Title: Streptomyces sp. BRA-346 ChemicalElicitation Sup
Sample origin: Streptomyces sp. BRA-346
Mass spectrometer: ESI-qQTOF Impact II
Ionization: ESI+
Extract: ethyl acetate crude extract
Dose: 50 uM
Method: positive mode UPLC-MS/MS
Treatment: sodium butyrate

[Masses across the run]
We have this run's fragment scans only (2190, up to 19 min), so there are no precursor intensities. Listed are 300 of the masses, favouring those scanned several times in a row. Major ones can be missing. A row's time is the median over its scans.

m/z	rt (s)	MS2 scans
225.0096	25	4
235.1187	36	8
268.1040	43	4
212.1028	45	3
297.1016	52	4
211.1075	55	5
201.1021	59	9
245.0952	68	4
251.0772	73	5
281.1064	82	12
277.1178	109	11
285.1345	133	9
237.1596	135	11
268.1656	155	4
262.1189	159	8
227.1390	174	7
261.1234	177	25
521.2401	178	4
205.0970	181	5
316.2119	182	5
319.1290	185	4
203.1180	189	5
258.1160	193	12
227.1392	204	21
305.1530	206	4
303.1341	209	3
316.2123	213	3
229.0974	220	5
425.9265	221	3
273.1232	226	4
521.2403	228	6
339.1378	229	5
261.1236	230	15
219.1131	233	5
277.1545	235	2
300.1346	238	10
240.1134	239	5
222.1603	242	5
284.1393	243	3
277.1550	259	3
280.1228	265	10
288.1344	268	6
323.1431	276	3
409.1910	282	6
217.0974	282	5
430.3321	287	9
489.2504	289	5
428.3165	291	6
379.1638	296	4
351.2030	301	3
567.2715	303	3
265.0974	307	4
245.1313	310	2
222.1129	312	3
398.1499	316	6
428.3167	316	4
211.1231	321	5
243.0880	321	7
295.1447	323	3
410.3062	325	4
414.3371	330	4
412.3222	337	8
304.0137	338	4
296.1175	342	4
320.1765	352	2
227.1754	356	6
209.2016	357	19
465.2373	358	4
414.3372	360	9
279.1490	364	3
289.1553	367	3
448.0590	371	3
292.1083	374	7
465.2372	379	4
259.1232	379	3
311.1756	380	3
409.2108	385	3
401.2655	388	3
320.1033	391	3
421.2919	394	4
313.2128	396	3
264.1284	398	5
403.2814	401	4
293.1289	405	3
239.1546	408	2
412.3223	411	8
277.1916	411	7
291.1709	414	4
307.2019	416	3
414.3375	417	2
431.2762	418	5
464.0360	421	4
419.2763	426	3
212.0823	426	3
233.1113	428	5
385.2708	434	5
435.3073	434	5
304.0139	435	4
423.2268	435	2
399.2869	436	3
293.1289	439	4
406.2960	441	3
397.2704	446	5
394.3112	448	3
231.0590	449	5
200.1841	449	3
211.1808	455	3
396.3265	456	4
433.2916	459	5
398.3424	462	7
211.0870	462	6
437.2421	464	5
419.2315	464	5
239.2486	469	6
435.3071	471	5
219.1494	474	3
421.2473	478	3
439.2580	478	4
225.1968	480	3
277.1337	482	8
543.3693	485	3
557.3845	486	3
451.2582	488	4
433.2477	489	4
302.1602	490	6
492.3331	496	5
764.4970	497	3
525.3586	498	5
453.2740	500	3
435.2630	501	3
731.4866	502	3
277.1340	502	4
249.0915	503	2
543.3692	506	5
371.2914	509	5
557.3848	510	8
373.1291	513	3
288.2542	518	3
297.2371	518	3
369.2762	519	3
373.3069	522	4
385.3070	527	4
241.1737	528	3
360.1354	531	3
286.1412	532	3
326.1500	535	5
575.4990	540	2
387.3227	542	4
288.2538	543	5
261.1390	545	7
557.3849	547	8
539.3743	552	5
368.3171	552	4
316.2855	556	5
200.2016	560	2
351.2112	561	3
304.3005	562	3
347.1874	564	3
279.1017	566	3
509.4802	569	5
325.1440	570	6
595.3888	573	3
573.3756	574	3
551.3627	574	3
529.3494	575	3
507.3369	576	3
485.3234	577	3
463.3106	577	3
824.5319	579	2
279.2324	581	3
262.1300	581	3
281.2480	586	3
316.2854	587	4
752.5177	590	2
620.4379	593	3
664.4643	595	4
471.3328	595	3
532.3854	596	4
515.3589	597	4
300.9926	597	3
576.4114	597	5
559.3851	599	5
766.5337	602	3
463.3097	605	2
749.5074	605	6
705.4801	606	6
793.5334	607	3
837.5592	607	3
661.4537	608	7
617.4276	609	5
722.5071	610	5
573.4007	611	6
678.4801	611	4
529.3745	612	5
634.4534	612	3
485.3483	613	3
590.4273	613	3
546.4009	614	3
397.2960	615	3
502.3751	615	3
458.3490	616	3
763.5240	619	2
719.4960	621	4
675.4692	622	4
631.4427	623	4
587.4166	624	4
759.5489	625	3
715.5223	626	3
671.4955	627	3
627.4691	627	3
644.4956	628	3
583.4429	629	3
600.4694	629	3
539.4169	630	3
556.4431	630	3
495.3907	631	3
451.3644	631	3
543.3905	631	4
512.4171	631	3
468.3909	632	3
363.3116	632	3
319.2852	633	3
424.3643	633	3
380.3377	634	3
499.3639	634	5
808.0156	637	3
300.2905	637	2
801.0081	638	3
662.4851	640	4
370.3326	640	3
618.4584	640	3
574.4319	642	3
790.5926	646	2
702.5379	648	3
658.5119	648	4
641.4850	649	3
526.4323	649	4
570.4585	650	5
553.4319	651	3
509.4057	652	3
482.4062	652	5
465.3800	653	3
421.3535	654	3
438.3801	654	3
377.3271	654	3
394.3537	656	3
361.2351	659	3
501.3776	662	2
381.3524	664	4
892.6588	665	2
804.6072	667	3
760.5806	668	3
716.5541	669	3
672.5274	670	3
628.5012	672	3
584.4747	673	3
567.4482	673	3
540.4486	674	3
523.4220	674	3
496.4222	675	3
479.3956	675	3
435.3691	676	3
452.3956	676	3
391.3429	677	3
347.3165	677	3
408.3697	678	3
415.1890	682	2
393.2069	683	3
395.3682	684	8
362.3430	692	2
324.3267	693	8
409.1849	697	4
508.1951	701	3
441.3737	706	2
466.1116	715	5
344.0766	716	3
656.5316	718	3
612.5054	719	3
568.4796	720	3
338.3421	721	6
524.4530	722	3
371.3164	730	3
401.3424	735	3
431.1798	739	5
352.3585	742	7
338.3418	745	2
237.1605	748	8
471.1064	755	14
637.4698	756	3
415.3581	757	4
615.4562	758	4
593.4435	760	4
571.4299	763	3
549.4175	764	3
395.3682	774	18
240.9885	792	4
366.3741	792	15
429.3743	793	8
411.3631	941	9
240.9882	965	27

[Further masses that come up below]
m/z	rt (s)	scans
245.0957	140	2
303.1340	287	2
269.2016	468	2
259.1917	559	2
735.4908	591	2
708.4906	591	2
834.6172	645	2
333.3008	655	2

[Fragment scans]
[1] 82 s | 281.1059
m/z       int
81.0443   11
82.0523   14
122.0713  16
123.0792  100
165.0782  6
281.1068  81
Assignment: Tentatively Cc1ncc(Cn2c(C)c(CCO)sc2=O)c(N)n1 (C12H16N4O2S, [M+H]+).
Peak formulas, by exact mass:
- 81.0443 = C4H5N2+
- 122.0713 = C6H8N3+
- 123.0792 = C6H9N3+•
- 165.0782 = C7H9N4O+
- 281.1068 = C12H17N4O2S+ precursor
Ranked candidates for C12H16N4O2S [M+H]+:
- Cc1ncc(Cn2c(C)c(CCO)sc2=O)c(N)n1 (66%)
- something else (34%)

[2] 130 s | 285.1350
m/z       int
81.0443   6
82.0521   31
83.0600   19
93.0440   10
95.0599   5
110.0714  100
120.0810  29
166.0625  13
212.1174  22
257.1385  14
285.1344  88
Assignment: Likely CYCLO(-HIS-PHE), O=C1NC(Cc2cnc[nH]2)C(=O)NC1Cc1ccccc1 or a close isomer (C15H16N4O2, [M+H]+). Likely class: Carboxylic acids and derivatives.
Peak formulas, by exact mass:
- 81.0443 = C4H5N2+
- 83.0600 = C4H7N2+
- 95.0599 = C5H7N2+
- 110.0714 = C5H8N3+
- 120.0810 = C8H10N+
- 166.0625 = C7H8N3O2+
- 285.1344 = C15H17N4O2+ precursor

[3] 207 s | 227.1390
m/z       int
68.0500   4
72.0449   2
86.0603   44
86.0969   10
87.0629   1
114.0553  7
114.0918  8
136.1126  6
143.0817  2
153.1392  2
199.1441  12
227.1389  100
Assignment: [M+H]+, C11H18N2O3, CC(C)CC1NC(=O)C2CC(O)CN2C1=O, cyclo(L-Leu-L-4-Hyp) [level 2] Isomers are not excluded. Belongs to Carboxylic acids and derivatives.
Peak formulas, by exact mass:
- 68.0500 = C4H6N+
- 72.0449 = C3H6NO+
- 86.0603 = C4H8NO+
- 86.0969 = C5H12N+
- 114.0553 = C5H8NO2+
- 114.0918 = C6H12NO+
- 136.1126 = C9H14N+ loss of C2H5NO3
- 143.0817 = C6H11N2O2+ loss of C5H8O
- 153.1392 = C9H17N2+ loss of C2H2O3
- 199.1441 = C10H19N2O2+ loss of CO
- 227.1389 = C11H19N2O3+ precursor

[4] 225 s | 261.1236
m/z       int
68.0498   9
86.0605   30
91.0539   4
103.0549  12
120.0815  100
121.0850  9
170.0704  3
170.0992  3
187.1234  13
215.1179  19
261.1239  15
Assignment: [M+H]+ of C14H16N2O3. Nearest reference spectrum cyclo(-L-Phe-D-6-Hyp), O=C1C(Cc2ccccc2)NC(=O)C2(O)CCCN12; the fit is partial, so an isomer is as likely. The spectrum does not separate it from cyclo(Phe-4-Hyp) (O=C1NC(Cc2ccccc2)C(=O)N2CC(O)CC12). Class: Organic acids and derivatives > Carboxylic acids and derivatives.
Peak formulas, by exact mass:
- 68.0498 = C4H6N+
- 86.0605 = C4H8NO+
- 91.0539 = C7H7+
- 103.0549 = C8H7+
- 120.0815 = C8H10N+
- 187.1234 = C12H15N2+ loss of C2H2O3
- 261.1239 = C14H17N2O3+ precursor

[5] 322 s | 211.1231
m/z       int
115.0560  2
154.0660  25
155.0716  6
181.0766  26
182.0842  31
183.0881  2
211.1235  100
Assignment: Tentatively 1-propyl-9H-pyrido[3,4-b]indole, CCCc1nccc2c1[nH]c1ccccc12 (C14H14N2, [M+H]+).
Peak formulas, by exact mass:
- 154.0660 = C11H8N+ loss of C3H7N
- 181.0766 = C12H9N2+ loss of C2H6
- 182.0842 = C12H10N2+•
- 211.1235 = C14H15N2+ precursor
Ranked candidates for C14H14N2 [M+H]+:
- 1-propyl-9H-pyrido[3,4-b]indole, CCCc1nccc2c1[nH]c1ccccc12 (67%)
- something else (33%)

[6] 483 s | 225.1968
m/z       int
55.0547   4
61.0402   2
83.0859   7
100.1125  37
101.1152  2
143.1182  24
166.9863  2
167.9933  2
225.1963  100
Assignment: [M+H]+ of C13H24N2O: Dicyclohexylurea, O=C(NC1CCCCC1)NC1CCCCC1. Likely class: Organic carbonic acids and derivatives.
Peak formulas, by exact mass:
- 55.0547 = C4H7+
- 83.0859 = C6H11+
- 100.1125 = C6H14N+
- 143.1182 = C7H15N2O+ loss of C6H10
- 225.1963 = C13H25N2O+ precursor
Ranked candidates for C13H24N2O [M+H]+:
- Dicyclohexylurea, O=C(NC1CCCCC1)NC1CCCCC1 (97%)
- something else (3%)

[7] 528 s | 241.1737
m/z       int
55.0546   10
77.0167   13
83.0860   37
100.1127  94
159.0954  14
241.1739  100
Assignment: C13H24N2S, seen as [M+H]+. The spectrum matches N,N'-Dicyclohexylthiourea, S=C(NC1CCCCC1)NC1CCCCC1 (MSI level 2).
Peak formulas, by exact mass:
- 55.0546 = C4H7+
- 83.0860 = C6H11+
- 100.1127 = C6H14N+
- 159.0954 = C7H15N2S+ loss of C6H10
- 241.1739 = C13H25N2S+ precursor

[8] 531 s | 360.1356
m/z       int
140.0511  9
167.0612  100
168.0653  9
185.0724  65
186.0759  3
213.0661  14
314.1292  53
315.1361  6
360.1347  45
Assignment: Likely O=C(NC(Cc1ccccc1)C(=O)O)c1nccc2c1[nH]c1ccccc12 (C21H17N3O3, [M+H]+). Likely class: Carboxylic acids and derivatives.
Peak formulas, by exact mass:
- 140.0511 = C10H6N+
- 167.0612 = C11H7N2+
- 185.0724 = C11H9N2O+
- 213.0661 = C12H9N2O2+
- 314.1292 = C20H16N3O+ loss of CH2O2
- 360.1347 = C21H18N3O3+ precursor
Ranked candidates for C21H17N3O3 [M+H]+:
- O=C(NC(Cc1ccccc1)C(=O)O)c1nccc2c1[nH]c1ccccc12 (73%)
- O=C(NC(Cc1ccccc1)C(=O)O)c1cc2c(cn1)[nH]c1ccccc12 (6%)
- something else (21%)

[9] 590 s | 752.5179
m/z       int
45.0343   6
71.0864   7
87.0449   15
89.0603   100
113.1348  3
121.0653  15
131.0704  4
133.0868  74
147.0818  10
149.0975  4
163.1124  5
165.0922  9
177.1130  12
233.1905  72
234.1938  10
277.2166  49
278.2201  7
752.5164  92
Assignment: Likely CC(C)(C)CC(C)(C)c1ccc(OCCOCCOCCOCCOCCOCCOCCOCCOCCOCCOCCOCCO)cc1 (C38H70O13, [M+NH4]+). Likely class: Benzene and substituted derivatives.
Peak formulas, by exact mass:
- 45.0343 = C2H5O+
- 71.0864 = C5H11+
- 87.0449 = C4H7O2+
- 89.0603 = C4H9O2+
- 121.0653 = C8H9O+
- 133.0868 = C6H13O3+
- 147.0818 = C10H11O+
- 163.1124 = C11H15O+
- 165.0922 = C10H13O2+
- 177.1130 = C8H17O4+
- 233.1905 = C16H25O+
- 277.2166 = C18H29O2+
- 752.5164 = C38H74NO13+ precursor
Ranked candidates for C38H70O13 [M+NH4]+:
- CC(C)(C)CC(C)(C)c1ccc(OCCOCCOCCOCCOCCOCCOCCOCCOCCOCCOCCOCCO)cc1 (73%)
- CCCCCCCCc1ccc(OCCOCCOCCOCCOCCOCCOCCOCCOCCOCCOCCOCCO)cc1 (4%)
- something else (23%)

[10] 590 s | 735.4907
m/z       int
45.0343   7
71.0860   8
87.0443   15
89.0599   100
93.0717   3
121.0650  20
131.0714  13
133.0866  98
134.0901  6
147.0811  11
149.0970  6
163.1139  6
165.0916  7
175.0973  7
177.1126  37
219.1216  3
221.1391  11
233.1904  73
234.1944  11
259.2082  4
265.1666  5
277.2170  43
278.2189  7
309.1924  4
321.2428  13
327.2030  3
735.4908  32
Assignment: Comes out with scan 9, and together they fit one molecule, C38H70O13, as [M+NH4]+ there and [M+H]+ here. Going by this scan only: Tentatively CCCCCCCCc1ccc(OCCOCCOCCOCCOCCOCCOCCOCCOCCOCCOCCOCCO)cc1 or a related isomer (C38H70O13, [M+H]+).
Peak formulas, by exact mass:
- 45.0343 = C2H5O+
- 71.0860 = C5H11+
- 87.0443 = C4H7O2+
- 89.0599 = C4H9O2+
- 121.0650 = C8H9O+
- 131.0714 = C6H11O3+
- 133.0866 = C6H13O3+
- 147.0811 = C10H11O+
- 149.0970 = C10H13O+
- 165.0916 = C10H13O2+
- 175.0973 = C8H15O4+
- 177.1126 = C8H17O4+
- 221.1391 = C10H21O5+
- 233.1904 = C16H25O+
- 265.1666 = C12H25O6+
- 277.2170 = C18H29O2+
- 309.1924 = C14H29O7+
- 321.2428 = C20H33O3+
- 735.4908 = C38H71O13+ precursor

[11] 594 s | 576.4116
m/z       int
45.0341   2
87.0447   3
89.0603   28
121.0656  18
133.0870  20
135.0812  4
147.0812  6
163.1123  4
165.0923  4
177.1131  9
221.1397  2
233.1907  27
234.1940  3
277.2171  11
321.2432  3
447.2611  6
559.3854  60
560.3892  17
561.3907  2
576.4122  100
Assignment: Likely Anapoe-X-114, CC(C)(C)CC(C)(C)c1ccc(OCCOCCOCCOCCOCCOCCOCCOCCO)cc1 (C30H54O9, [M+NH4]+). Likely class: Benzene and substituted derivatives.
Peak formulas, by exact mass:
- 87.0447 = C4H7O2+
- 89.0603 = C4H9O2+
- 121.0656 = C8H9O+
- 133.0870 = C6H13O3+
- 135.0812 = C9H11O+
- 147.0812 = C10H11O+
- 163.1123 = C11H15O+
- 165.0923 = C10H13O2+
- 177.1131 = C8H17O4+
- 233.1907 = C16H25O+
- 277.2171 = C18H29O2+
- 447.2611 = C22H39O9+
- 559.3854 = C30H55O9+ loss of NH3
- 576.4122 = C30H58NO9+ precursor
Ranked candidates for C30H54O9 [M+NH4]+:
- Anapoe-X-114, CC(C)(C)CC(C)(C)c1ccc(OCCOCCOCCOCCOCCOCCOCCOCCO)cc1 (74%)
- CCCCCCCCc1ccc(OCCOCCOCCOCCOCCOCCOCCOCCO)cc1 (4%)
- something else (22%)

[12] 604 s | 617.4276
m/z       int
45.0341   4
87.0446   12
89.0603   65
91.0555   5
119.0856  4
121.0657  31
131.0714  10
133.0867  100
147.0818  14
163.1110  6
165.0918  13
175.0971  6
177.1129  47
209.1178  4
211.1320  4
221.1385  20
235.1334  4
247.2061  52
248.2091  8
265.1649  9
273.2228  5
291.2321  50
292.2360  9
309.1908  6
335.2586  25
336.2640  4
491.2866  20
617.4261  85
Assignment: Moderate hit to Nonoxynol-9, CCCCCCCCCc1ccc(OCCOCCOCCOCCOCCOCCOCCOCCOCCO)cc1; C33H60O10 as [M+H]+. The formula is firmer than the structure. Class: Benzenoids > Phenol ethers.
Peak formulas, by exact mass:
- 121.0657 = C8H9O+
- 133.0867 = C6H13O3+
- 147.0818 = C10H11O+
- 165.0918 = C10H13O2+
- 177.1129 = C8H17O4+
- 247.2061 = C17H27O+
- 273.2228 = C19H29O+
- 291.2321 = C19H31O2+
- 491.2866 = C24H43O10+
- 617.4261 = C33H61O10+ precursor

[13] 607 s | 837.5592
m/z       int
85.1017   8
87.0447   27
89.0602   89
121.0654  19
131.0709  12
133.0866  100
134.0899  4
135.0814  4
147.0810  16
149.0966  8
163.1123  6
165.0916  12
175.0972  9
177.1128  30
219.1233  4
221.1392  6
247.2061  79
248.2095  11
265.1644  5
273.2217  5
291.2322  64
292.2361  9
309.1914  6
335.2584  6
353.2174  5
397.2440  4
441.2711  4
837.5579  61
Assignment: Tentatively CCCCCCCCCc1ccc(OCCOCCOCCOCCOCCOCCOCCOCCOCCOCCOCCOCCOCCOCCO)cc1 or a related isomer (C43H80O15, [M+H]+). Likely class: Phenol ethers.
Peak formulas, by exact mass:
- 85.1017 = C6H13+
- 87.0447 = C4H7O2+
- 89.0602 = C4H9O2+
- 121.0654 = C8H9O+
- 131.0709 = C6H11O3+
- 133.0866 = C6H13O3+
- 147.0810 = C10H11O+
- 149.0966 = C10H13O+
- 163.1123 = C11H15O+
- 165.0916 = C10H13O2+
- 175.0972 = C8H15O4+
- 177.1128 = C8H17O4+
- 221.1392 = C10H21O5+
- 247.2061 = C17H27O+
- 273.2217 = C19H29O+
- 291.2322 = C19H31O2+
- 309.1914 = C14H29O7+
- 335.2584 = C21H35O3+
- 353.2174 = C16H33O8+
- 397.2440 = C18H37O9+
- 837.5579 = C43H81O15+ precursor
Ranked candidates for C43H80O15 [M+H]+:
- CCCCCCCCCc1ccc(OCCOCCOCCOCCOCCOCCOCCOCCOCCOCCOCCOCCOCCOCCO)cc1 (42%)
- CCC(C)CCC(CC)c1ccc(OCCOCCOCCOCCOCCOCCOCCOCCOCCOCCOCCOCCOCCOCCO)cc1 (3%)
- something else (55%)

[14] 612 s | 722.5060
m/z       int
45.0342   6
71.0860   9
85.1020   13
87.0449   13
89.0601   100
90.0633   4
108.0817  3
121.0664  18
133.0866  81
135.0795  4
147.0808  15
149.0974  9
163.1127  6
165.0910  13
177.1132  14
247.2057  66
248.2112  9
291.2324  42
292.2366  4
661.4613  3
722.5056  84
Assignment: Tentatively CCCCCCCCCc1ccc(OCCOCCOCCOCCOCCOCCOCCOCCOCCOCCOCCO)cc1 or a related isomer (C37H68O12, [M+NH4]+). Likely class: Phenol ethers.
Peak formulas, by exact mass:
- 45.0342 = C2H5O+
- 71.0860 = C5H11+
- 85.1020 = C6H13+
- 87.0449 = C4H7O2+
- 89.0601 = C4H9O2+
- 121.0664 = C8H9O+
- 133.0866 = C6H13O3+
- 147.0808 = C10H11O+
- 149.0974 = C10H13O+
- 163.1127 = C11H15O+
- 165.0910 = C10H13O2+
- 177.1132 = C8H17O4+
- 247.2057 = C17H27O+
- 291.2324 = C19H31O2+
- 722.5056 = C37H72NO12+ precursor
Ranked candidates for C37H68O12 [M+NH4]+:
- CCCCCCCCCc1ccc(OCCOCCOCCOCCOCCOCCOCCOCCOCCOCCOCCO)cc1 (37%)
- CCCCCCC(C)(C)c1ccc(OCCOCCOCCOCCOCCOCCOCCOCCOCCOCCOCCO)cc1 (11%)
- CCC(C)CCC(CC)c1ccc(OCCOCCOCCOCCOCCOCCOCCOCCOCCOCCOCCO)cc1 (6%)
- something else (46%)

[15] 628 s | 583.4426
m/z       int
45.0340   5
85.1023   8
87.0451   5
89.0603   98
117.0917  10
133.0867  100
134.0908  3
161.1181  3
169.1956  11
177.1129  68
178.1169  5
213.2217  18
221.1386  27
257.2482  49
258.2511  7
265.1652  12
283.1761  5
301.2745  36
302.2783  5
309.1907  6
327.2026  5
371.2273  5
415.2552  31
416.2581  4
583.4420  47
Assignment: Tentatively Polidocanol, CCCCCCCCCCCCOCCOCCOCCOCCOCCOCCOCCOCCOCCO or a related isomer (C30H62O10, [M+H]+). Likely class: Organooxygen compounds.
Peak formulas, by exact mass:
- 45.0340 = C2H5O+
- 85.1023 = C6H13+
- 87.0451 = C4H7O2+
- 89.0603 = C4H9O2+
- 117.0917 = C6H13O2+
- 133.0867 = C6H13O3+
- 169.1956 = C12H25+
- 177.1129 = C8H17O4+
- 213.2217 = C14H29O+
- 221.1386 = C10H21O5+
- 257.2482 = C16H33O2+
- 265.1652 = C12H25O6+
- 283.1761 = C12H27O7+
- 301.2745 = C18H37O3+
- 327.2026 = C14H31O8+
- 415.2552 = C18H39O10+
- 583.4420 = C30H63O10+ precursor

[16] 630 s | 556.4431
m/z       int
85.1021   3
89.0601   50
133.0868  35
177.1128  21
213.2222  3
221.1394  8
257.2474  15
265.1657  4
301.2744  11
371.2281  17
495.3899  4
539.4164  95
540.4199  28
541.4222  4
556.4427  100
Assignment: Tentatively Octaethylene glycol monododecyl ether, CCCCCCCCCCCCOCCOCCOCCOCCOCCOCCOCCOCCO or a related isomer (C28H58O9, [M+NH4]+). Likely class: Organooxygen compounds.
Peak formulas, by exact mass:
- 89.0601 = C4H9O2+
- 133.0868 = C6H13O3+
- 177.1128 = C8H17O4+
- 221.1394 = C10H21O5+
- 301.2744 = C18H37O3+
- 371.2281 = C16H35O9+
- 539.4164 = C28H59O9+ loss of NH3
- 556.4427 = C28H62NO9+ precursor

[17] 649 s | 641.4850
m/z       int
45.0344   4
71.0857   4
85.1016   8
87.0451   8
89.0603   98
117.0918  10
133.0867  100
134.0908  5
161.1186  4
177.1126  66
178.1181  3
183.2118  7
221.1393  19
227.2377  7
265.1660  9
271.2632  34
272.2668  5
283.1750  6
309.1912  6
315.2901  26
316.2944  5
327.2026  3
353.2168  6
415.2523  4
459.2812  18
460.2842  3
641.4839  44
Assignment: Tentatively C13-Alcohol-10-ethoxylate, CCCCCCCCCCCCCOCCOCCOCCOCCOCCOCCOCCOCCOCCOCCO or a related isomer (C33H68O11, [M+H]+). Likely class: Organooxygen compounds.
Peak formulas, by exact mass:
- 45.0344 = C2H5O+
- 71.0857 = C5H11+
- 85.1016 = C6H13+
- 87.0451 = C4H7O2+
- 89.0603 = C4H9O2+
- 117.0918 = C6H13O2+
- 133.0867 = C6H13O3+
- 161.1186 = C8H17O3+
- 177.1126 = C8H17O4+
- 183.2118 = C13H27+
- 221.1393 = C10H21O5+
- 227.2377 = C15H31O+
- 265.1660 = C12H25O6+
- 271.2632 = C17H35O2+
- 309.1912 = C14H29O7+
- 315.2901 = C19H39O3+
- 459.2812 = C20H43O11+
- 641.4839 = C33H69O11+ precursor
Ranked candidates for C33H68O11 [M+H]+:
- C13-Alcohol-10-ethoxylate, CCCCCCCCCCCCCOCCOCCOCCOCCOCCOCCOCCOCCOCCOCCO (34%)
- CC(C)CCCCCCCCCCOCCOCCOCCOCCOCCOCCOCCOCCOCCOCCO (3%)
- something else (63%)

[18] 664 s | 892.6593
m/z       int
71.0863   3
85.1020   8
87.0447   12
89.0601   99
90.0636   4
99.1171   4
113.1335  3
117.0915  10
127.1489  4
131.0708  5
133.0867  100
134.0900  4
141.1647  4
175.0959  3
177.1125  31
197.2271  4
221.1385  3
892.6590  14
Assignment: Tentatively CCCCCCCCCCCCCCOCCOCCOCCOCCOCCOCCOCCOCCOCCOCCOCCOCCOCCOCCOCCO or a related isomer (C44H90O16, [M+NH4]+).
Peak formulas, by exact mass:
- 85.1020 = C6H13+
- 87.0447 = C4H7O2+
- 89.0601 = C4H9O2+
- 99.1171 = C7H15+
- 117.0915 = C6H13O2+
- 131.0708 = C6H11O3+
- 133.0867 = C6H13O3+
- 177.1125 = C8H17O4+
- 197.2271 = C14H29+
- 892.6590 = C44H94NO16+ precursor
Ranked candidates for C44H90O16 [M+NH4]+:
- CCCCCCCCCCCCCCOCCOCCOCCOCCOCCOCCOCCOCCOCCOCCOCCOCCOCCOCCOCCO (33%)
- something else (67%)

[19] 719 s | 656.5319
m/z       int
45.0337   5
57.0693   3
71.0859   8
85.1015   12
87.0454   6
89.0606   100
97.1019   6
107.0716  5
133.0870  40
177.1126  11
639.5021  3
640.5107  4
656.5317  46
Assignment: Tentatively CCCCCCCCCCCCCCCCOCCOCCOCCOCCOCCOCCOCCOCCOCCO or a related isomer (C34H70O10, [M+NH4]+). Likely class: Organooxygen compounds.
Peak formulas, by exact mass:
- 45.0337 = C2H5O+
- 71.0859 = C5H11+
- 85.1015 = C6H13+
- 87.0454 = C4H7O2+
- 97.1019 = C7H13+
- 107.0716 = C4H11O3+
- 656.5317 = C34H74NO10+ precursor

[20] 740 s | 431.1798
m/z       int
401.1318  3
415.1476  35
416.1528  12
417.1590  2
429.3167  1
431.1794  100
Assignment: Tentatively CC(C)(C)c1ccc2oc(-c3ccc(-c4nc5cc(C(C)(C)C)ccc5o4)s3)nc2c1 (C26H26N2O2S, [M+H]+). Likely class: Benzoxazoles.
Peak formulas, by exact mass:
- 415.1476 = C25H23N2O2S+ loss of CH4
- 431.1794 = C26H27N2O2S+ precursor
Ranked candidates for C26H26N2O2S [M+H]+:
- CC(C)(C)c1ccc2oc(-c3ccc(-c4nc5cc(C(C)(C)C)ccc5o4)s3)nc2c1 (59%)
- CC1(C)CCN2CCC(C)(C)c3c2c1cc1cc(-c2nc4ccccc4s2)c(=O)oc31 (5%)
- something else (36%)

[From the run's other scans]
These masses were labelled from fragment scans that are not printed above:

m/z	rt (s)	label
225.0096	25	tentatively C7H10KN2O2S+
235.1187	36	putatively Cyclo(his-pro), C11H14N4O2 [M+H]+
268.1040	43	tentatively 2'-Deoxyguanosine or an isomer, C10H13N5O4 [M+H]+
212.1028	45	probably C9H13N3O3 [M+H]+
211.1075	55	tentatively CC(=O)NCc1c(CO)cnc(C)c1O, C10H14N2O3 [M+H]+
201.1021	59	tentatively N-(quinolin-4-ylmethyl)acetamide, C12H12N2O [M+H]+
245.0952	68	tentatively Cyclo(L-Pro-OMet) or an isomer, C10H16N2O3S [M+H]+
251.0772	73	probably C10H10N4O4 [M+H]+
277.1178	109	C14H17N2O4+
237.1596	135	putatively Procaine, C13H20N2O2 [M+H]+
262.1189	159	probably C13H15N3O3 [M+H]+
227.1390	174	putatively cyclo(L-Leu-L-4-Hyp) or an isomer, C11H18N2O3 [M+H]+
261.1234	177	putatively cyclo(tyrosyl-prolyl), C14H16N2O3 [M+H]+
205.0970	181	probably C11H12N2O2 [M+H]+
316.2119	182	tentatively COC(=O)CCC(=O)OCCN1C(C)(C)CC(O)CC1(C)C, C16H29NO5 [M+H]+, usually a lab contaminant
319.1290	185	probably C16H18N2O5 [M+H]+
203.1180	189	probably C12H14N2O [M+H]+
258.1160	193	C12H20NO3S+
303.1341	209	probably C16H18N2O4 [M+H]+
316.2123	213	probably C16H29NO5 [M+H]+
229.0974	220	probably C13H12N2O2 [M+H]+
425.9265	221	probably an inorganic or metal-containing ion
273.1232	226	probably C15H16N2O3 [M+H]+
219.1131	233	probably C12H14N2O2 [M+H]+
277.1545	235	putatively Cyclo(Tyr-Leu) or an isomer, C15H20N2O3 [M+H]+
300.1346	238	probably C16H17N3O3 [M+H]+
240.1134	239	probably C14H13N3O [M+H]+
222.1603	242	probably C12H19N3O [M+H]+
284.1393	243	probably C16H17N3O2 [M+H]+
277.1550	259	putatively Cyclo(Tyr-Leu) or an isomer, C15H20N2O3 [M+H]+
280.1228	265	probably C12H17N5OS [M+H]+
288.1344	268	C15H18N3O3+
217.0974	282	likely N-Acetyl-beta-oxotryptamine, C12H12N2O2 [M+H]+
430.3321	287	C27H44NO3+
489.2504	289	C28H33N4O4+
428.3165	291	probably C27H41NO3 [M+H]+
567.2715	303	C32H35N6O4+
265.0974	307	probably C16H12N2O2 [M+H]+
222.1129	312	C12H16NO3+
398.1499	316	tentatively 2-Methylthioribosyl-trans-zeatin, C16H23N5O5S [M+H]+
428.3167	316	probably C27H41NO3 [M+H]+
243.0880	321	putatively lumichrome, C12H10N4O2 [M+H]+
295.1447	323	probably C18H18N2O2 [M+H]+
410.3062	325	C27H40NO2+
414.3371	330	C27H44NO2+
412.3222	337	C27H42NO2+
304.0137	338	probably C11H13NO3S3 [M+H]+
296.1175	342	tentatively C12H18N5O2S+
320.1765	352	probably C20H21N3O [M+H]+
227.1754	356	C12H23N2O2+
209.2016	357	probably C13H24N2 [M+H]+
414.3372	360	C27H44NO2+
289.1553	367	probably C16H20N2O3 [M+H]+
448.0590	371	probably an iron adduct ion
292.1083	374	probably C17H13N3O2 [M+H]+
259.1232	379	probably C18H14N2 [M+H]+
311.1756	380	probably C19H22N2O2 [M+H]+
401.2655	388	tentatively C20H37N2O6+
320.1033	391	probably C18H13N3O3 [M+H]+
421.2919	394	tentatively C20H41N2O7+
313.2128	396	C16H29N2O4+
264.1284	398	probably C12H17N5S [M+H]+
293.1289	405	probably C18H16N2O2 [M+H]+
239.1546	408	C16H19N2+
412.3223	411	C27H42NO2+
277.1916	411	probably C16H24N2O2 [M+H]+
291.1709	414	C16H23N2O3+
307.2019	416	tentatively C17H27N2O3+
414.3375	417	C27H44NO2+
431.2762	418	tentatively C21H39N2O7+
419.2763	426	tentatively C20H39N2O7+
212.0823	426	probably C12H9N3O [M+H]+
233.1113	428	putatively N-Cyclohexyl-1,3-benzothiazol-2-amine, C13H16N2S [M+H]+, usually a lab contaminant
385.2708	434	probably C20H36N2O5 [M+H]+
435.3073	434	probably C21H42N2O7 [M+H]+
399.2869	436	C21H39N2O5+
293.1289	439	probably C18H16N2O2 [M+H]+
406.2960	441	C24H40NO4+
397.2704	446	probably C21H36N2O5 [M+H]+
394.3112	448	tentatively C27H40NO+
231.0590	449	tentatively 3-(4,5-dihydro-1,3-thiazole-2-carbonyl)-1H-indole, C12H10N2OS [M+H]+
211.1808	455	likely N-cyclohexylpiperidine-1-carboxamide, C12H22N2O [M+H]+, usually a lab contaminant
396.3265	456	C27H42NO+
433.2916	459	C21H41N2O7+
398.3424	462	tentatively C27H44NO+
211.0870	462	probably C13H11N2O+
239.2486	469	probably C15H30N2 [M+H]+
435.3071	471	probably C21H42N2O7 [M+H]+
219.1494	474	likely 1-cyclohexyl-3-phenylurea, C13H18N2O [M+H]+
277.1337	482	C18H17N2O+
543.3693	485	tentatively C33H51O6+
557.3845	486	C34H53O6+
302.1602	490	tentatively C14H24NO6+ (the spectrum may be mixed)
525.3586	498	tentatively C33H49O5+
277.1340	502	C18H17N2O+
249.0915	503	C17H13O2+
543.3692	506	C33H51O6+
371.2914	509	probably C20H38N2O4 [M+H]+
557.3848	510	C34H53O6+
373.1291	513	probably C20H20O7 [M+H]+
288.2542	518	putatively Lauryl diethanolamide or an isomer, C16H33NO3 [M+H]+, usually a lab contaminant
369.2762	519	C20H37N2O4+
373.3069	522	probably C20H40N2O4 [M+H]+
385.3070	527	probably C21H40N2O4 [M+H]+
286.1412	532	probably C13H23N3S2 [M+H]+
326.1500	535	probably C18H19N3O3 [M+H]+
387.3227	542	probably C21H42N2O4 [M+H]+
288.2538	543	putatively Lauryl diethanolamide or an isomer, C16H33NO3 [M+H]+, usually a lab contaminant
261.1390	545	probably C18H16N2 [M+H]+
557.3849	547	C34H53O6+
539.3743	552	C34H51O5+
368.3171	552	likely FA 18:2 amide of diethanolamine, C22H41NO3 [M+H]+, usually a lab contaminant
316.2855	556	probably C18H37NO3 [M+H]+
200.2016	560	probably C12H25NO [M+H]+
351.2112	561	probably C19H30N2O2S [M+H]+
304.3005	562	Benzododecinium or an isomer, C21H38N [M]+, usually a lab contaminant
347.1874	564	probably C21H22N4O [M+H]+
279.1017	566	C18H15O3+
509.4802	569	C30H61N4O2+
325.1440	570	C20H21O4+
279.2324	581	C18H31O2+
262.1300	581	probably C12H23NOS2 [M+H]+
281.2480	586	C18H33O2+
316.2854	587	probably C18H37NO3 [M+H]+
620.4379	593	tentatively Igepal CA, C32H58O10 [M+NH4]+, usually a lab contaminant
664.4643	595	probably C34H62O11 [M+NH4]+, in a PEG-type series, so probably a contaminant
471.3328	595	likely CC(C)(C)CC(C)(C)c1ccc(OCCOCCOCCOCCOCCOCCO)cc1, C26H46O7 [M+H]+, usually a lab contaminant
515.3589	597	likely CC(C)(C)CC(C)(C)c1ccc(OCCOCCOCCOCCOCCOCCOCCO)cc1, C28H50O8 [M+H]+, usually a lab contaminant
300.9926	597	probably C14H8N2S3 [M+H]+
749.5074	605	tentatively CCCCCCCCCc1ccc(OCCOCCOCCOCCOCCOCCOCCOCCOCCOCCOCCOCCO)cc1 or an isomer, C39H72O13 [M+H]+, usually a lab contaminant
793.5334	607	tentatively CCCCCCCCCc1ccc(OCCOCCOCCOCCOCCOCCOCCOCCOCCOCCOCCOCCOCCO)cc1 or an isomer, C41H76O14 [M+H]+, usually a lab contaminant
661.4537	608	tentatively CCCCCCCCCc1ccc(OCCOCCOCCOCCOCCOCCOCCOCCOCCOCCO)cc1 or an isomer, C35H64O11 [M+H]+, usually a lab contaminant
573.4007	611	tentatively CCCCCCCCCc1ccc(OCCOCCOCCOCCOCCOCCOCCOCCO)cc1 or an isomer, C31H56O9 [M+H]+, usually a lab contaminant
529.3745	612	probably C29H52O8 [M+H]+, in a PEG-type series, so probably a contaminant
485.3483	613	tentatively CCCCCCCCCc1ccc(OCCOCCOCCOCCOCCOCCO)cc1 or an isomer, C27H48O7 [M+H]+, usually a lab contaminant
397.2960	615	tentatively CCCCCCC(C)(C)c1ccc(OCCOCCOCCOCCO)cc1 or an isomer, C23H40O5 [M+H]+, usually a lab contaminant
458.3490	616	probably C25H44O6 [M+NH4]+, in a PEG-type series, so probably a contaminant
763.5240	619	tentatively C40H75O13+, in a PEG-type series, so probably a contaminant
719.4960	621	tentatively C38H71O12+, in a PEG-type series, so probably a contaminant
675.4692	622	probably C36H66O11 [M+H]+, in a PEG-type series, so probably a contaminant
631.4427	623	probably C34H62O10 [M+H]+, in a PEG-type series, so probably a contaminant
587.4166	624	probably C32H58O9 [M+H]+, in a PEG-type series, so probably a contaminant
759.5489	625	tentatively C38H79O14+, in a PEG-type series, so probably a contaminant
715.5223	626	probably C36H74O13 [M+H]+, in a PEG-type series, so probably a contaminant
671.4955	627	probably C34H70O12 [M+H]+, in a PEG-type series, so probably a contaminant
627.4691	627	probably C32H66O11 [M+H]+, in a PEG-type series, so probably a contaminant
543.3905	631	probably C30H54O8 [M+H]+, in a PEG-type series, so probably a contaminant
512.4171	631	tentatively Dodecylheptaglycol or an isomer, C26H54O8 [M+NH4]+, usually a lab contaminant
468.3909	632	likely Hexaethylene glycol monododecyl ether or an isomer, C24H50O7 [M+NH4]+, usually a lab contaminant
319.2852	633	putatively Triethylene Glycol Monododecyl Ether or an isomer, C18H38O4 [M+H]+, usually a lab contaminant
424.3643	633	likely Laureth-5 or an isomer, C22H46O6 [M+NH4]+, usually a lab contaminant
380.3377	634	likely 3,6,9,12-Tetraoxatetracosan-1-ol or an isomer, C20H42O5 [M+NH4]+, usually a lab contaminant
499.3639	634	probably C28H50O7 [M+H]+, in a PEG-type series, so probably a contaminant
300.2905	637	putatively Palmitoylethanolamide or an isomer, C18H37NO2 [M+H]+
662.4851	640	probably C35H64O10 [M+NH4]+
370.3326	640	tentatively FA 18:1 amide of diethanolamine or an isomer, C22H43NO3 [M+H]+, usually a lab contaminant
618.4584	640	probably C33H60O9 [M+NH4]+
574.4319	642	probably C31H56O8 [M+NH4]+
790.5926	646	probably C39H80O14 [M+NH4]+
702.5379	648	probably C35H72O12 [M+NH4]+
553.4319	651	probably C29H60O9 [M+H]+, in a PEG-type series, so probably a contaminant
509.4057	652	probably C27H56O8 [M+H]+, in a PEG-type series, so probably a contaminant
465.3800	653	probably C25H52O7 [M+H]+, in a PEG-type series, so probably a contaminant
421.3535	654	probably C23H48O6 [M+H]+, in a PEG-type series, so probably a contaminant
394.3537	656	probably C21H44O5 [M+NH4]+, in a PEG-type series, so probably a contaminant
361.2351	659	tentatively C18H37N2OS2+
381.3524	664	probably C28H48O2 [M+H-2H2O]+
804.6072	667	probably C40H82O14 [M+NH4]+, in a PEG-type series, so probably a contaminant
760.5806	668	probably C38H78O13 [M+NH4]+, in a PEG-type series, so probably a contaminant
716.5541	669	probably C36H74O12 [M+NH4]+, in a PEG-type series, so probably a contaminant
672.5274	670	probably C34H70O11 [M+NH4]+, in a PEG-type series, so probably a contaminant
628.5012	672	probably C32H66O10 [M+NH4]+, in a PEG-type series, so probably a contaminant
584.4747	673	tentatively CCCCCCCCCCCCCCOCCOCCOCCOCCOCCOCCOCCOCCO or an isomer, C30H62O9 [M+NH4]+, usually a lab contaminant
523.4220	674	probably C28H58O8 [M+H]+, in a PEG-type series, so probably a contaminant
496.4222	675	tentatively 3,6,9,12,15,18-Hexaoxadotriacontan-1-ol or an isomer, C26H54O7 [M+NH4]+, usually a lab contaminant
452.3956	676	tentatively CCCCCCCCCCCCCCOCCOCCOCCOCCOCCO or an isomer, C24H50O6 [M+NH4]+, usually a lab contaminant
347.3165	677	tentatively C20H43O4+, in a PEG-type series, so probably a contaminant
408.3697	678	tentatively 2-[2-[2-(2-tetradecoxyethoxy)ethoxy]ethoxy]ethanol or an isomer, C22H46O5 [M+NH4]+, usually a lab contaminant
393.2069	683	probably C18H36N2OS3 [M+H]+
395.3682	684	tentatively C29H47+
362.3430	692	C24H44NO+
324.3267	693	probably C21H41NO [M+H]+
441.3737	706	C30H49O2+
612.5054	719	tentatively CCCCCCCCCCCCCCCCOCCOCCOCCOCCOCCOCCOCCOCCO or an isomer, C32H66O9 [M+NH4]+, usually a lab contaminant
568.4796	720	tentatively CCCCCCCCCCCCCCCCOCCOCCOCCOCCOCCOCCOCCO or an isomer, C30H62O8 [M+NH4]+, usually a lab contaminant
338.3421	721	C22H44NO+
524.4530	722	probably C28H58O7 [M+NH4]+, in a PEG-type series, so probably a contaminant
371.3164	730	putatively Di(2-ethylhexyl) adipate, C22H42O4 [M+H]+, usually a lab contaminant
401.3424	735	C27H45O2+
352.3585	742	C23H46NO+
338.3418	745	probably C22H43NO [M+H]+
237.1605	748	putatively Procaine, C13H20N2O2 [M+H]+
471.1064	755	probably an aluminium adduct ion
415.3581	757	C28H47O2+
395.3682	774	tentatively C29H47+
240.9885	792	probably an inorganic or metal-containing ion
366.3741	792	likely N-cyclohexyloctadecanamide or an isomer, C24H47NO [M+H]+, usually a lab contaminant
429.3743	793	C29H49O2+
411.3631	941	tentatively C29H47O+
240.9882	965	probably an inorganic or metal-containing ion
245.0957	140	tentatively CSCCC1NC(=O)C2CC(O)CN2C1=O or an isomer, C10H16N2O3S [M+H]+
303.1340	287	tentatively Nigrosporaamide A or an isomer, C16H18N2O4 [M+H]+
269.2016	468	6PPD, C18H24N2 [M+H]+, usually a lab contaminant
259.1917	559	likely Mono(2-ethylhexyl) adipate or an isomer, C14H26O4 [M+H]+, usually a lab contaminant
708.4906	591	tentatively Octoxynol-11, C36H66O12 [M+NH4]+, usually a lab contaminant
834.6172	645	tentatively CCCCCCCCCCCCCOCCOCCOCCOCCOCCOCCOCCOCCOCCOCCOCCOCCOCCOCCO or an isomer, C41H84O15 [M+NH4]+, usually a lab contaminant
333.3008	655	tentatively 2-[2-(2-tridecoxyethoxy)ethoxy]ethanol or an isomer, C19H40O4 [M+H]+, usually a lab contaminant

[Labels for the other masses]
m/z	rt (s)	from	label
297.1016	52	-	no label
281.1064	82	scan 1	tentatively Cc1ncc(Cn2c(C)c(CCO)sc2=O)c(N)n1, C12H16N4O2S [M+H]+
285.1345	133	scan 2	likely CYCLO(-HIS-PHE) or an isomer, C15H16N4O2 [M+H]+
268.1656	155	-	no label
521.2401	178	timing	probably [2M+H]+ of the molecule that gives 261.1234 (putatively cyclo(tyrosyl-prolyl))
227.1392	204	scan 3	putatively cyclo(L-Leu-L-4-Hyp) or an isomer, C11H18N2O3 [M+H]+
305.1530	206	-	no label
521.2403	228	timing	probably [2M+H]+ of the molecule that gives 261.1236 (tentatively cyclo(-L-Phe-D-6-Hyp) or an isomer)
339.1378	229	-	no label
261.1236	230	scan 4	tentatively cyclo(-L-Phe-D-6-Hyp) or an isomer, C14H16N2O3 [M+H]+
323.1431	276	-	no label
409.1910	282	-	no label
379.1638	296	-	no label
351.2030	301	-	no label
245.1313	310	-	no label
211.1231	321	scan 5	tentatively 1-propyl-9H-pyrido[3,4-b]indole, C14H14N2 [M+H]+
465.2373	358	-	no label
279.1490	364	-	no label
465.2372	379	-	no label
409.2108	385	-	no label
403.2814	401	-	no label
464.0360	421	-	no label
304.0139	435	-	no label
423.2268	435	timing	probably [M+K]+ of the molecule that gives 385.2708 (C20H36N2O5)
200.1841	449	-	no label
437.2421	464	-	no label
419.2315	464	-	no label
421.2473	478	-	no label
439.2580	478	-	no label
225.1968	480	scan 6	Dicyclohexylurea, C13H24N2O [M+H]+, usually a lab contaminant
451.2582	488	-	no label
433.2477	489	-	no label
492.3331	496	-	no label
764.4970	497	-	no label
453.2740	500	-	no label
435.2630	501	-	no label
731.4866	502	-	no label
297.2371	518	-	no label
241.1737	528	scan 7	putatively N,N'-Dicyclohexylthiourea, C13H24N2S [M+H]+, usually a lab contaminant
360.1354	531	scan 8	likely O=C(NC(Cc1ccccc1)C(=O)O)c1nccc2c1[nH]c1ccccc12, C21H17N3O3 [M+H]+
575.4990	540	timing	probably [2M+H]+ of the molecule that gives 288.2538 (putatively Lauryl diethanolamide or an isomer), usually a lab contaminant
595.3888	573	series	probably an ethoxylated polymer, in a series 44.026 Da apart in neutral mass
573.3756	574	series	probably an ethoxylated polymer, in a series 44.026 Da apart in neutral mass
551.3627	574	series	probably an ethoxylated polymer, in a series 44.026 Da apart in neutral mass
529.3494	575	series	probably an ethoxylated polymer, in a series 44.026 Da apart in neutral mass
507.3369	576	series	probably an ethoxylated polymer, in a series 44.026 Da apart in neutral mass
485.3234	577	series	probably an ethoxylated polymer, in a series 44.026 Da apart in neutral mass
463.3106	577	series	probably an ethoxylated polymer, in a series 44.026 Da apart in neutral mass
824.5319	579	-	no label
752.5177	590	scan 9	likely CC(C)(C)CC(C)(C)c1ccc(OCCOCCOCCOCCOCCOCCOCCOCCOCCOCCOCCOCCO)cc1, C38H70O13 [M+NH4]+, usually a lab contaminant
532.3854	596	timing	probably [M+NH4]+ of the molecule that gives 515.3589 (C28H50O8), usually a lab contaminant
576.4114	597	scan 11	likely Anapoe-X-114, C30H54O9 [M+NH4]+, usually a lab contaminant
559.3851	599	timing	probably [M+H]+ of the molecule that gives 576.4114 (likely Anapoe-X-114), usually a lab contaminant
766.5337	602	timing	probably [M+NH4]+ of the molecule that gives 749.5074 (C39H72O13), usually a lab contaminant
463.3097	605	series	probably an ethoxylated polymer, in a series 44.026 Da apart in neutral mass
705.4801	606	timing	probably [M+H]+ of the molecule that gives 722.5071 (C37H68O12), usually a lab contaminant
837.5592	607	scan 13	tentatively CCCCCCCCCc1ccc(OCCOCCOCCOCCOCCOCCOCCOCCOCCOCCOCCOCCOCCOCCO)cc1 or an isomer, C43H80O15 [M+H]+, usually a lab contaminant
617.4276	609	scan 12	tentatively Nonoxynol-9 or an isomer, C33H60O10 [M+H]+, usually a lab contaminant
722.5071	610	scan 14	tentatively CCCCCCCCCc1ccc(OCCOCCOCCOCCOCCOCCOCCOCCOCCOCCOCCO)cc1 or an isomer, C37H68O12 [M+NH4]+, usually a lab contaminant
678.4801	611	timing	probably [M+NH4]+ of the molecule that gives 661.4537 (C35H64O11), usually a lab contaminant
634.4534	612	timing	probably [M+NH4]+ of the molecule that gives 617.4276 (tentatively Nonoxynol-9 or an isomer), usually a lab contaminant
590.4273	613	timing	probably [M+NH4]+ of the molecule that gives 573.4007 (tentatively CCCCCCCCCc1ccc(OCCOCCOCCOCCOCCOCCOCCOCCO)cc1 or an isomer), usually a lab contaminant
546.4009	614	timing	probably [M+NH4]+ of the molecule that gives 529.3745 (C29H52O8), in a PEG-type series, so probably a contaminant
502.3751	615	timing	probably [M+NH4]+ of the molecule that gives 485.3483 (tentatively CCCCCCCCCc1ccc(OCCOCCOCCOCCOCCOCCO)cc1 or an isomer), usually a lab contaminant
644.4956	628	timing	probably [M+NH4]+ of the molecule that gives 627.4691 (C32H66O11), in a PEG-type series, so probably a contaminant
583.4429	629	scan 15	tentatively Polidocanol or an isomer, C30H62O10 [M+H]+, usually a lab contaminant
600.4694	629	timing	probably [M+NH4]+ of the molecule that gives 583.4429 (tentatively Polidocanol or an isomer), usually a lab contaminant
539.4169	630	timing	probably [M+H]+ of the molecule that gives 556.4431 (tentatively Octaethylene glycol monododecyl ether or an isomer), usually a lab contaminant
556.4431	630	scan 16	tentatively Octaethylene glycol monododecyl ether or an isomer, C28H58O9 [M+NH4]+, usually a lab contaminant
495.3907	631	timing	probably [M+H]+ of the molecule that gives 512.4171 (tentatively Dodecylheptaglycol or an isomer), usually a lab contaminant
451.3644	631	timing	probably [M+H]+ of the molecule that gives 468.3909 (likely Hexaethylene glycol monododecyl ether or an isomer), usually a lab contaminant
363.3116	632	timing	probably [M+H]+ of the molecule that gives 380.3377 (likely 3,6,9,12-Tetraoxatetracosan-1-ol or an isomer), usually a lab contaminant
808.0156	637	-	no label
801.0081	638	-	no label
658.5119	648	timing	probably [M+NH4]+ of the molecule that gives 641.4850 (tentatively C13-Alcohol-10-ethoxylate or an isomer), usually a lab contaminant
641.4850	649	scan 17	tentatively C13-Alcohol-10-ethoxylate or an isomer, C33H68O11 [M+H]+, usually a lab contaminant
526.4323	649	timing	probably [M+NH4]+ of the molecule that gives 509.4057 (C27H56O8), in a PEG-type series, so probably a contaminant
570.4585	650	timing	probably [M+NH4]+ of the molecule that gives 553.4319 (C29H60O9), in a PEG-type series, so probably a contaminant
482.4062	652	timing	probably [M+NH4]+ of the molecule that gives 465.3800 (C25H52O7), in a PEG-type series, so probably a contaminant
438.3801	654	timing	probably [M+NH4]+ of the molecule that gives 421.3535 (C23H48O6), in a PEG-type series, so probably a contaminant
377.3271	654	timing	probably [M+H]+ of the molecule that gives 394.3537 (C21H44O5), in a PEG-type series, so probably a contaminant
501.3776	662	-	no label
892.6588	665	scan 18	tentatively CCCCCCCCCCCCCCOCCOCCOCCOCCOCCOCCOCCOCCOCCOCCOCCOCCOCCOCCOCCO or an isomer, C44H90O16 [M+NH4]+, usually a lab contaminant
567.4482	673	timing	probably [M+H]+ of the molecule that gives 584.4747 (tentatively CCCCCCCCCCCCCCOCCOCCOCCOCCOCCOCCOCCOCCO or an isomer), usually a lab contaminant
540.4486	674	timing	probably [M+NH4]+ of the molecule that gives 523.4220 (C28H58O8), in a PEG-type series, so probably a contaminant
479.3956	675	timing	probably [M+H]+ of the molecule that gives 496.4222 (tentatively 3,6,9,12,15,18-Hexaoxadotriacontan-1-ol or an isomer), usually a lab contaminant
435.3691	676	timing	probably [M+H]+ of the molecule that gives 452.3956 (tentatively CCCCCCCCCCCCCCOCCOCCOCCOCCOCCO or an isomer), usually a lab contaminant
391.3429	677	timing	probably [M+H]+ of the molecule that gives 408.3697 (C22H46O5), usually a lab contaminant
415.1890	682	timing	probably [M+Na]+ of the molecule that gives 393.2069 (C18H36N2OS3)
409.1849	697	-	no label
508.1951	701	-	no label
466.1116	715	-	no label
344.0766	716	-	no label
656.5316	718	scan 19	tentatively CCCCCCCCCCCCCCCCOCCOCCOCCOCCOCCOCCOCCOCCOCCO or an isomer, C34H70O10 [M+NH4]+, usually a lab contaminant
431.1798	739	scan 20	tentatively CC(C)(C)c1ccc2oc(-c3ccc(-c4nc5cc(C(C)(C)C)ccc5o4)s3)nc2c1, C26H26N2O2S [M+H]+, usually a lab contaminant
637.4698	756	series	probably an ethoxylated polymer, in a series 44.026 Da apart in neutral mass
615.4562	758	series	probably an ethoxylated polymer, in a series 44.026 Da apart in neutral mass
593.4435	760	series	probably an ethoxylated polymer, in a series 44.026 Da apart in neutral mass
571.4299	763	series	probably an ethoxylated polymer, in a series 44.026 Da apart in neutral mass
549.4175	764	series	probably an ethoxylated polymer, in a series 44.026 Da apart in neutral mass
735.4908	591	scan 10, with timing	tentatively CCCCCCCCc1ccc(OCCOCCOCCOCCOCCOCCOCCOCCOCCOCCOCCOCCO)cc1 or an isomer, C38H70O13 [M+H]+, usually a lab contaminant, though it may just be [M+H]+ of the molecule that gives 752.5177 (C38H70O13), usually a lab contaminant

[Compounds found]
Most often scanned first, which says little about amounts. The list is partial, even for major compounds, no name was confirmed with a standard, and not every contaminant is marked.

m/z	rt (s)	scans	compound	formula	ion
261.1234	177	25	putatively cyclo(tyrosyl-prolyl)	C14H16N2O3	[M+H]+
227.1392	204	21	putatively cyclo(L-Leu-L-4-Hyp) or an isomer	C11H18N2O3	[M+H]+
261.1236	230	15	tentatively cyclo(-L-Phe-D-6-Hyp) or an isomer	C14H16N2O3	[M+H]+
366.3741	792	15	likely N-cyclohexyloctadecanamide or an isomer, usually a lab contaminant	C24H47NO	[M+H]+
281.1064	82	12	tentatively Cc1ncc(Cn2c(C)c(CCO)sc2=O)c(N)n1	C12H16N4O2S	[M+H]+
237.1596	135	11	putatively Procaine	C13H20N2O2	[M+H]+
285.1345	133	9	likely CYCLO(-HIS-PHE) or an isomer	C15H16N4O2	[M+H]+
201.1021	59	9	tentatively N-(quinolin-4-ylmethyl)acetamide	C12H12N2O	[M+H]+
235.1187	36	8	putatively Cyclo(his-pro)	C11H14N4O2	[M+H]+
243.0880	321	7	putatively lumichrome	C12H10N4O2	[M+H]+
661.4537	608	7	tentatively CCCCCCCCCc1ccc(OCCOCCOCCOCCOCCOCCOCCOCCOCCOCCO)cc1 or an isomer, usually a lab contaminant	C35H64O11	[M+H]+
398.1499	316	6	tentatively 2-Methylthioribosyl-trans-zeatin	C16H23N5O5S	[M+H]+
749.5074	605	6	tentatively CCCCCCCCCc1ccc(OCCOCCOCCOCCOCCOCCOCCOCCOCCOCCOCCOCCO)cc1 or an isomer, usually a lab contaminant	C39H72O13	[M+H]+
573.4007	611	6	tentatively CCCCCCCCCc1ccc(OCCOCCOCCOCCOCCOCCOCCOCCO)cc1 or an isomer, usually a lab contaminant	C31H56O9	[M+H]+
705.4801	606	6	tentatively CCCCCCCCCc1ccc(OCCOCCOCCOCCOCCOCCOCCOCCOCCOCCOCCO)cc1 or an isomer, usually a lab contaminant	C37H68O12	probably [M+H]+
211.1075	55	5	tentatively CC(=O)NCc1c(CO)cnc(C)c1O	C10H14N2O3	[M+H]+
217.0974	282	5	likely N-Acetyl-beta-oxotryptamine	C12H12N2O2	[M+H]+
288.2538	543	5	putatively Lauryl diethanolamide or an isomer, usually a lab contaminant	C16H33NO3	[M+H]+
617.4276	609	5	tentatively Nonoxynol-9 or an isomer, usually a lab contaminant	C33H60O10	[M+H]+
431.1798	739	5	tentatively CC(C)(C)c1ccc2oc(-c3ccc(-c4nc5cc(C(C)(C)C)ccc5o4)s3)nc2c1, usually a lab contaminant	C26H26N2O2S	[M+H]+
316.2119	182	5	tentatively COC(=O)CCC(=O)OCCN1C(C)(C)CC(O)CC1(C)C, usually a lab contaminant	C16H29NO5	[M+H]+
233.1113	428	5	putatively N-Cyclohexyl-1,3-benzothiazol-2-amine, usually a lab contaminant	C13H16N2S	[M+H]+
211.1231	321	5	tentatively 1-propyl-9H-pyrido[3,4-b]indole	C14H14N2	[M+H]+
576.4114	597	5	likely Anapoe-X-114, usually a lab contaminant	C30H54O9	[M+NH4]+
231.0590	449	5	tentatively 3-(4,5-dihydro-1,3-thiazole-2-carbonyl)-1H-indole	C12H10N2OS	[M+H]+
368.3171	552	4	likely FA 18:2 amide of diethanolamine, usually a lab contaminant	C22H41NO3	[M+H]+
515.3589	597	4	likely CC(C)(C)CC(C)(C)c1ccc(OCCOCCOCCOCCOCCOCCOCCO)cc1, usually a lab contaminant	C28H50O8	[M+H]+
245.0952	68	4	tentatively Cyclo(L-Pro-OMet) or an isomer	C10H16N2O3S	[M+H]+
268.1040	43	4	tentatively 2'-Deoxyguanosine or an isomer	C10H13N5O4	[M+H]+
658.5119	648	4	tentatively C13-Alcohol-10-ethoxylate or an isomer, usually a lab contaminant	C33H68O11	probably [M+NH4]+
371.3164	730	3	putatively Di(2-ethylhexyl) adipate, usually a lab contaminant	C22H42O4	[M+H]+
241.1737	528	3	putatively N,N'-Dicyclohexylthiourea, usually a lab contaminant	C13H24N2S	[M+H]+
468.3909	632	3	likely Hexaethylene glycol monododecyl ether or an isomer, usually a lab contaminant	C24H50O7	[M+NH4]+
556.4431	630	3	tentatively Octaethylene glycol monododecyl ether or an isomer, usually a lab contaminant	C28H58O9	[M+NH4]+
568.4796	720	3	tentatively CCCCCCCCCCCCCCCCOCCOCCOCCOCCOCCOCCOCCO or an isomer, usually a lab contaminant	C30H62O8	[M+NH4]+
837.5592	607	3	tentatively CCCCCCCCCc1ccc(OCCOCCOCCOCCOCCOCCOCCOCCOCCOCCOCCOCCOCCOCCO)cc1 or an isomer, usually a lab contaminant	C43H80O15	[M+H]+
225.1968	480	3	Dicyclohexylurea, usually a lab contaminant	C13H24N2O	[M+H]+
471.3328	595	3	likely CC(C)(C)CC(C)(C)c1ccc(OCCOCCOCCOCCOCCOCCO)cc1, usually a lab contaminant	C26H46O7	[M+H]+
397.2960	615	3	tentatively CCCCCCC(C)(C)c1ccc(OCCOCCOCCOCCO)cc1 or an isomer, usually a lab contaminant	C23H40O5	[M+H]+
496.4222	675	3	tentatively 3,6,9,12,15,18-Hexaoxadotriacontan-1-ol or an isomer, usually a lab contaminant	C26H54O7	[M+NH4]+
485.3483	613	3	tentatively CCCCCCCCCc1ccc(OCCOCCOCCOCCOCCOCCO)cc1 or an isomer, usually a lab contaminant	C27H48O7	[M+H]+
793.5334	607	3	tentatively CCCCCCCCCc1ccc(OCCOCCOCCOCCOCCOCCOCCOCCOCCOCCOCCOCCOCCO)cc1 or an isomer, usually a lab contaminant	C41H76O14	[M+H]+
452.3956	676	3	tentatively CCCCCCCCCCCCCCOCCOCCOCCOCCOCCO or an isomer, usually a lab contaminant	C24H50O6	[M+NH4]+
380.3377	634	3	likely 3,6,9,12-Tetraoxatetracosan-1-ol or an isomer, usually a lab contaminant	C20H42O5	[M+NH4]+
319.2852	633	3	putatively Triethylene Glycol Monododecyl Ether or an isomer, usually a lab contaminant	C18H38O4	[M+H]+
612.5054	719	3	tentatively CCCCCCCCCCCCCCCCOCCOCCOCCOCCOCCOCCOCCOCCO or an isomer, usually a lab contaminant	C32H66O9	[M+NH4]+
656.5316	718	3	tentatively CCCCCCCCCCCCCCCCOCCOCCOCCOCCOCCOCCOCCOCCOCCO or an isomer, usually a lab contaminant	C34H70O10	[M+NH4]+
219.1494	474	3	likely 1-cyclohexyl-3-phenylurea	C13H18N2O	[M+H]+
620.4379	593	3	tentatively Igepal CA, usually a lab contaminant	C32H58O10	[M+NH4]+
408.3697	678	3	tentatively 2-[2-[2-(2-tetradecoxyethoxy)ethoxy]ethoxy]ethanol or an isomer, usually a lab contaminant	C22H46O5	[M+NH4]+
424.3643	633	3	likely Laureth-5 or an isomer, usually a lab contaminant	C22H46O6	[M+NH4]+
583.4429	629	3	tentatively Polidocanol or an isomer, usually a lab contaminant	C30H62O10	[M+H]+
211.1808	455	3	likely N-cyclohexylpiperidine-1-carboxamide, usually a lab contaminant	C12H22N2O	[M+H]+
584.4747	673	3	tentatively CCCCCCCCCCCCCCOCCOCCOCCOCCOCCOCCOCCOCCO or an isomer, usually a lab contaminant	C30H62O9	[M+NH4]+
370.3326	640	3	tentatively FA 18:1 amide of diethanolamine or an isomer, usually a lab contaminant	C22H43NO3	[M+H]+
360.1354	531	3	likely O=C(NC(Cc1ccccc1)C(=O)O)c1nccc2c1[nH]c1ccccc12	C21H17N3O3	[M+H]+
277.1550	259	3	putatively Cyclo(Tyr-Leu) or an isomer	C15H20N2O3	[M+H]+
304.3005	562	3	Benzododecinium or an isomer, usually a lab contaminant	C21H38N	[M]+
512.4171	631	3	tentatively Dodecylheptaglycol or an isomer, usually a lab contaminant	C26H54O8	[M+NH4]+
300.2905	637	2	putatively Palmitoylethanolamide or an isomer	C18H37NO2	[M+H]+
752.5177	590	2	likely CC(C)(C)CC(C)(C)c1ccc(OCCOCCOCCOCCOCCOCCOCCOCCOCCOCCOCCOCCO)cc1, usually a lab contaminant	C38H70O13	[M+NH4]+
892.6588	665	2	tentatively CCCCCCCCCCCCCCOCCOCCOCCOCCOCCOCCOCCOCCOCCOCCOCCOCCOCCOCCOCCO or an isomer, usually a lab contaminant	C44H90O16	[M+NH4]+
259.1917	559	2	likely Mono(2-ethylhexyl) adipate or an isomer, usually a lab contaminant	C14H26O4	[M+H]+
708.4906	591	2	tentatively Octoxynol-11, usually a lab contaminant	C36H66O12	[M+NH4]+
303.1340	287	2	tentatively Nigrosporaamide A or an isomer	C16H18N2O4	[M+H]+
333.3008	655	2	tentatively 2-[2-(2-tridecoxyethoxy)ethoxy]ethanol or an isomer, usually a lab contaminant	C19H40O4	[M+H]+
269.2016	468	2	6PPD, usually a lab contaminant	C18H24N2	[M+H]+
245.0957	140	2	tentatively CSCCC1NC(=O)C2CC(O)CN2C1=O or an isomer	C10H16N2O3S	[M+H]+
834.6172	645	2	tentatively CCCCCCCCCCCCCOCCOCCOCCOCCOCCOCCOCCOCCOCCOCCOCCOCCOCCOCCO or an isomer, usually a lab contaminant	C41H84O15	[M+NH4]+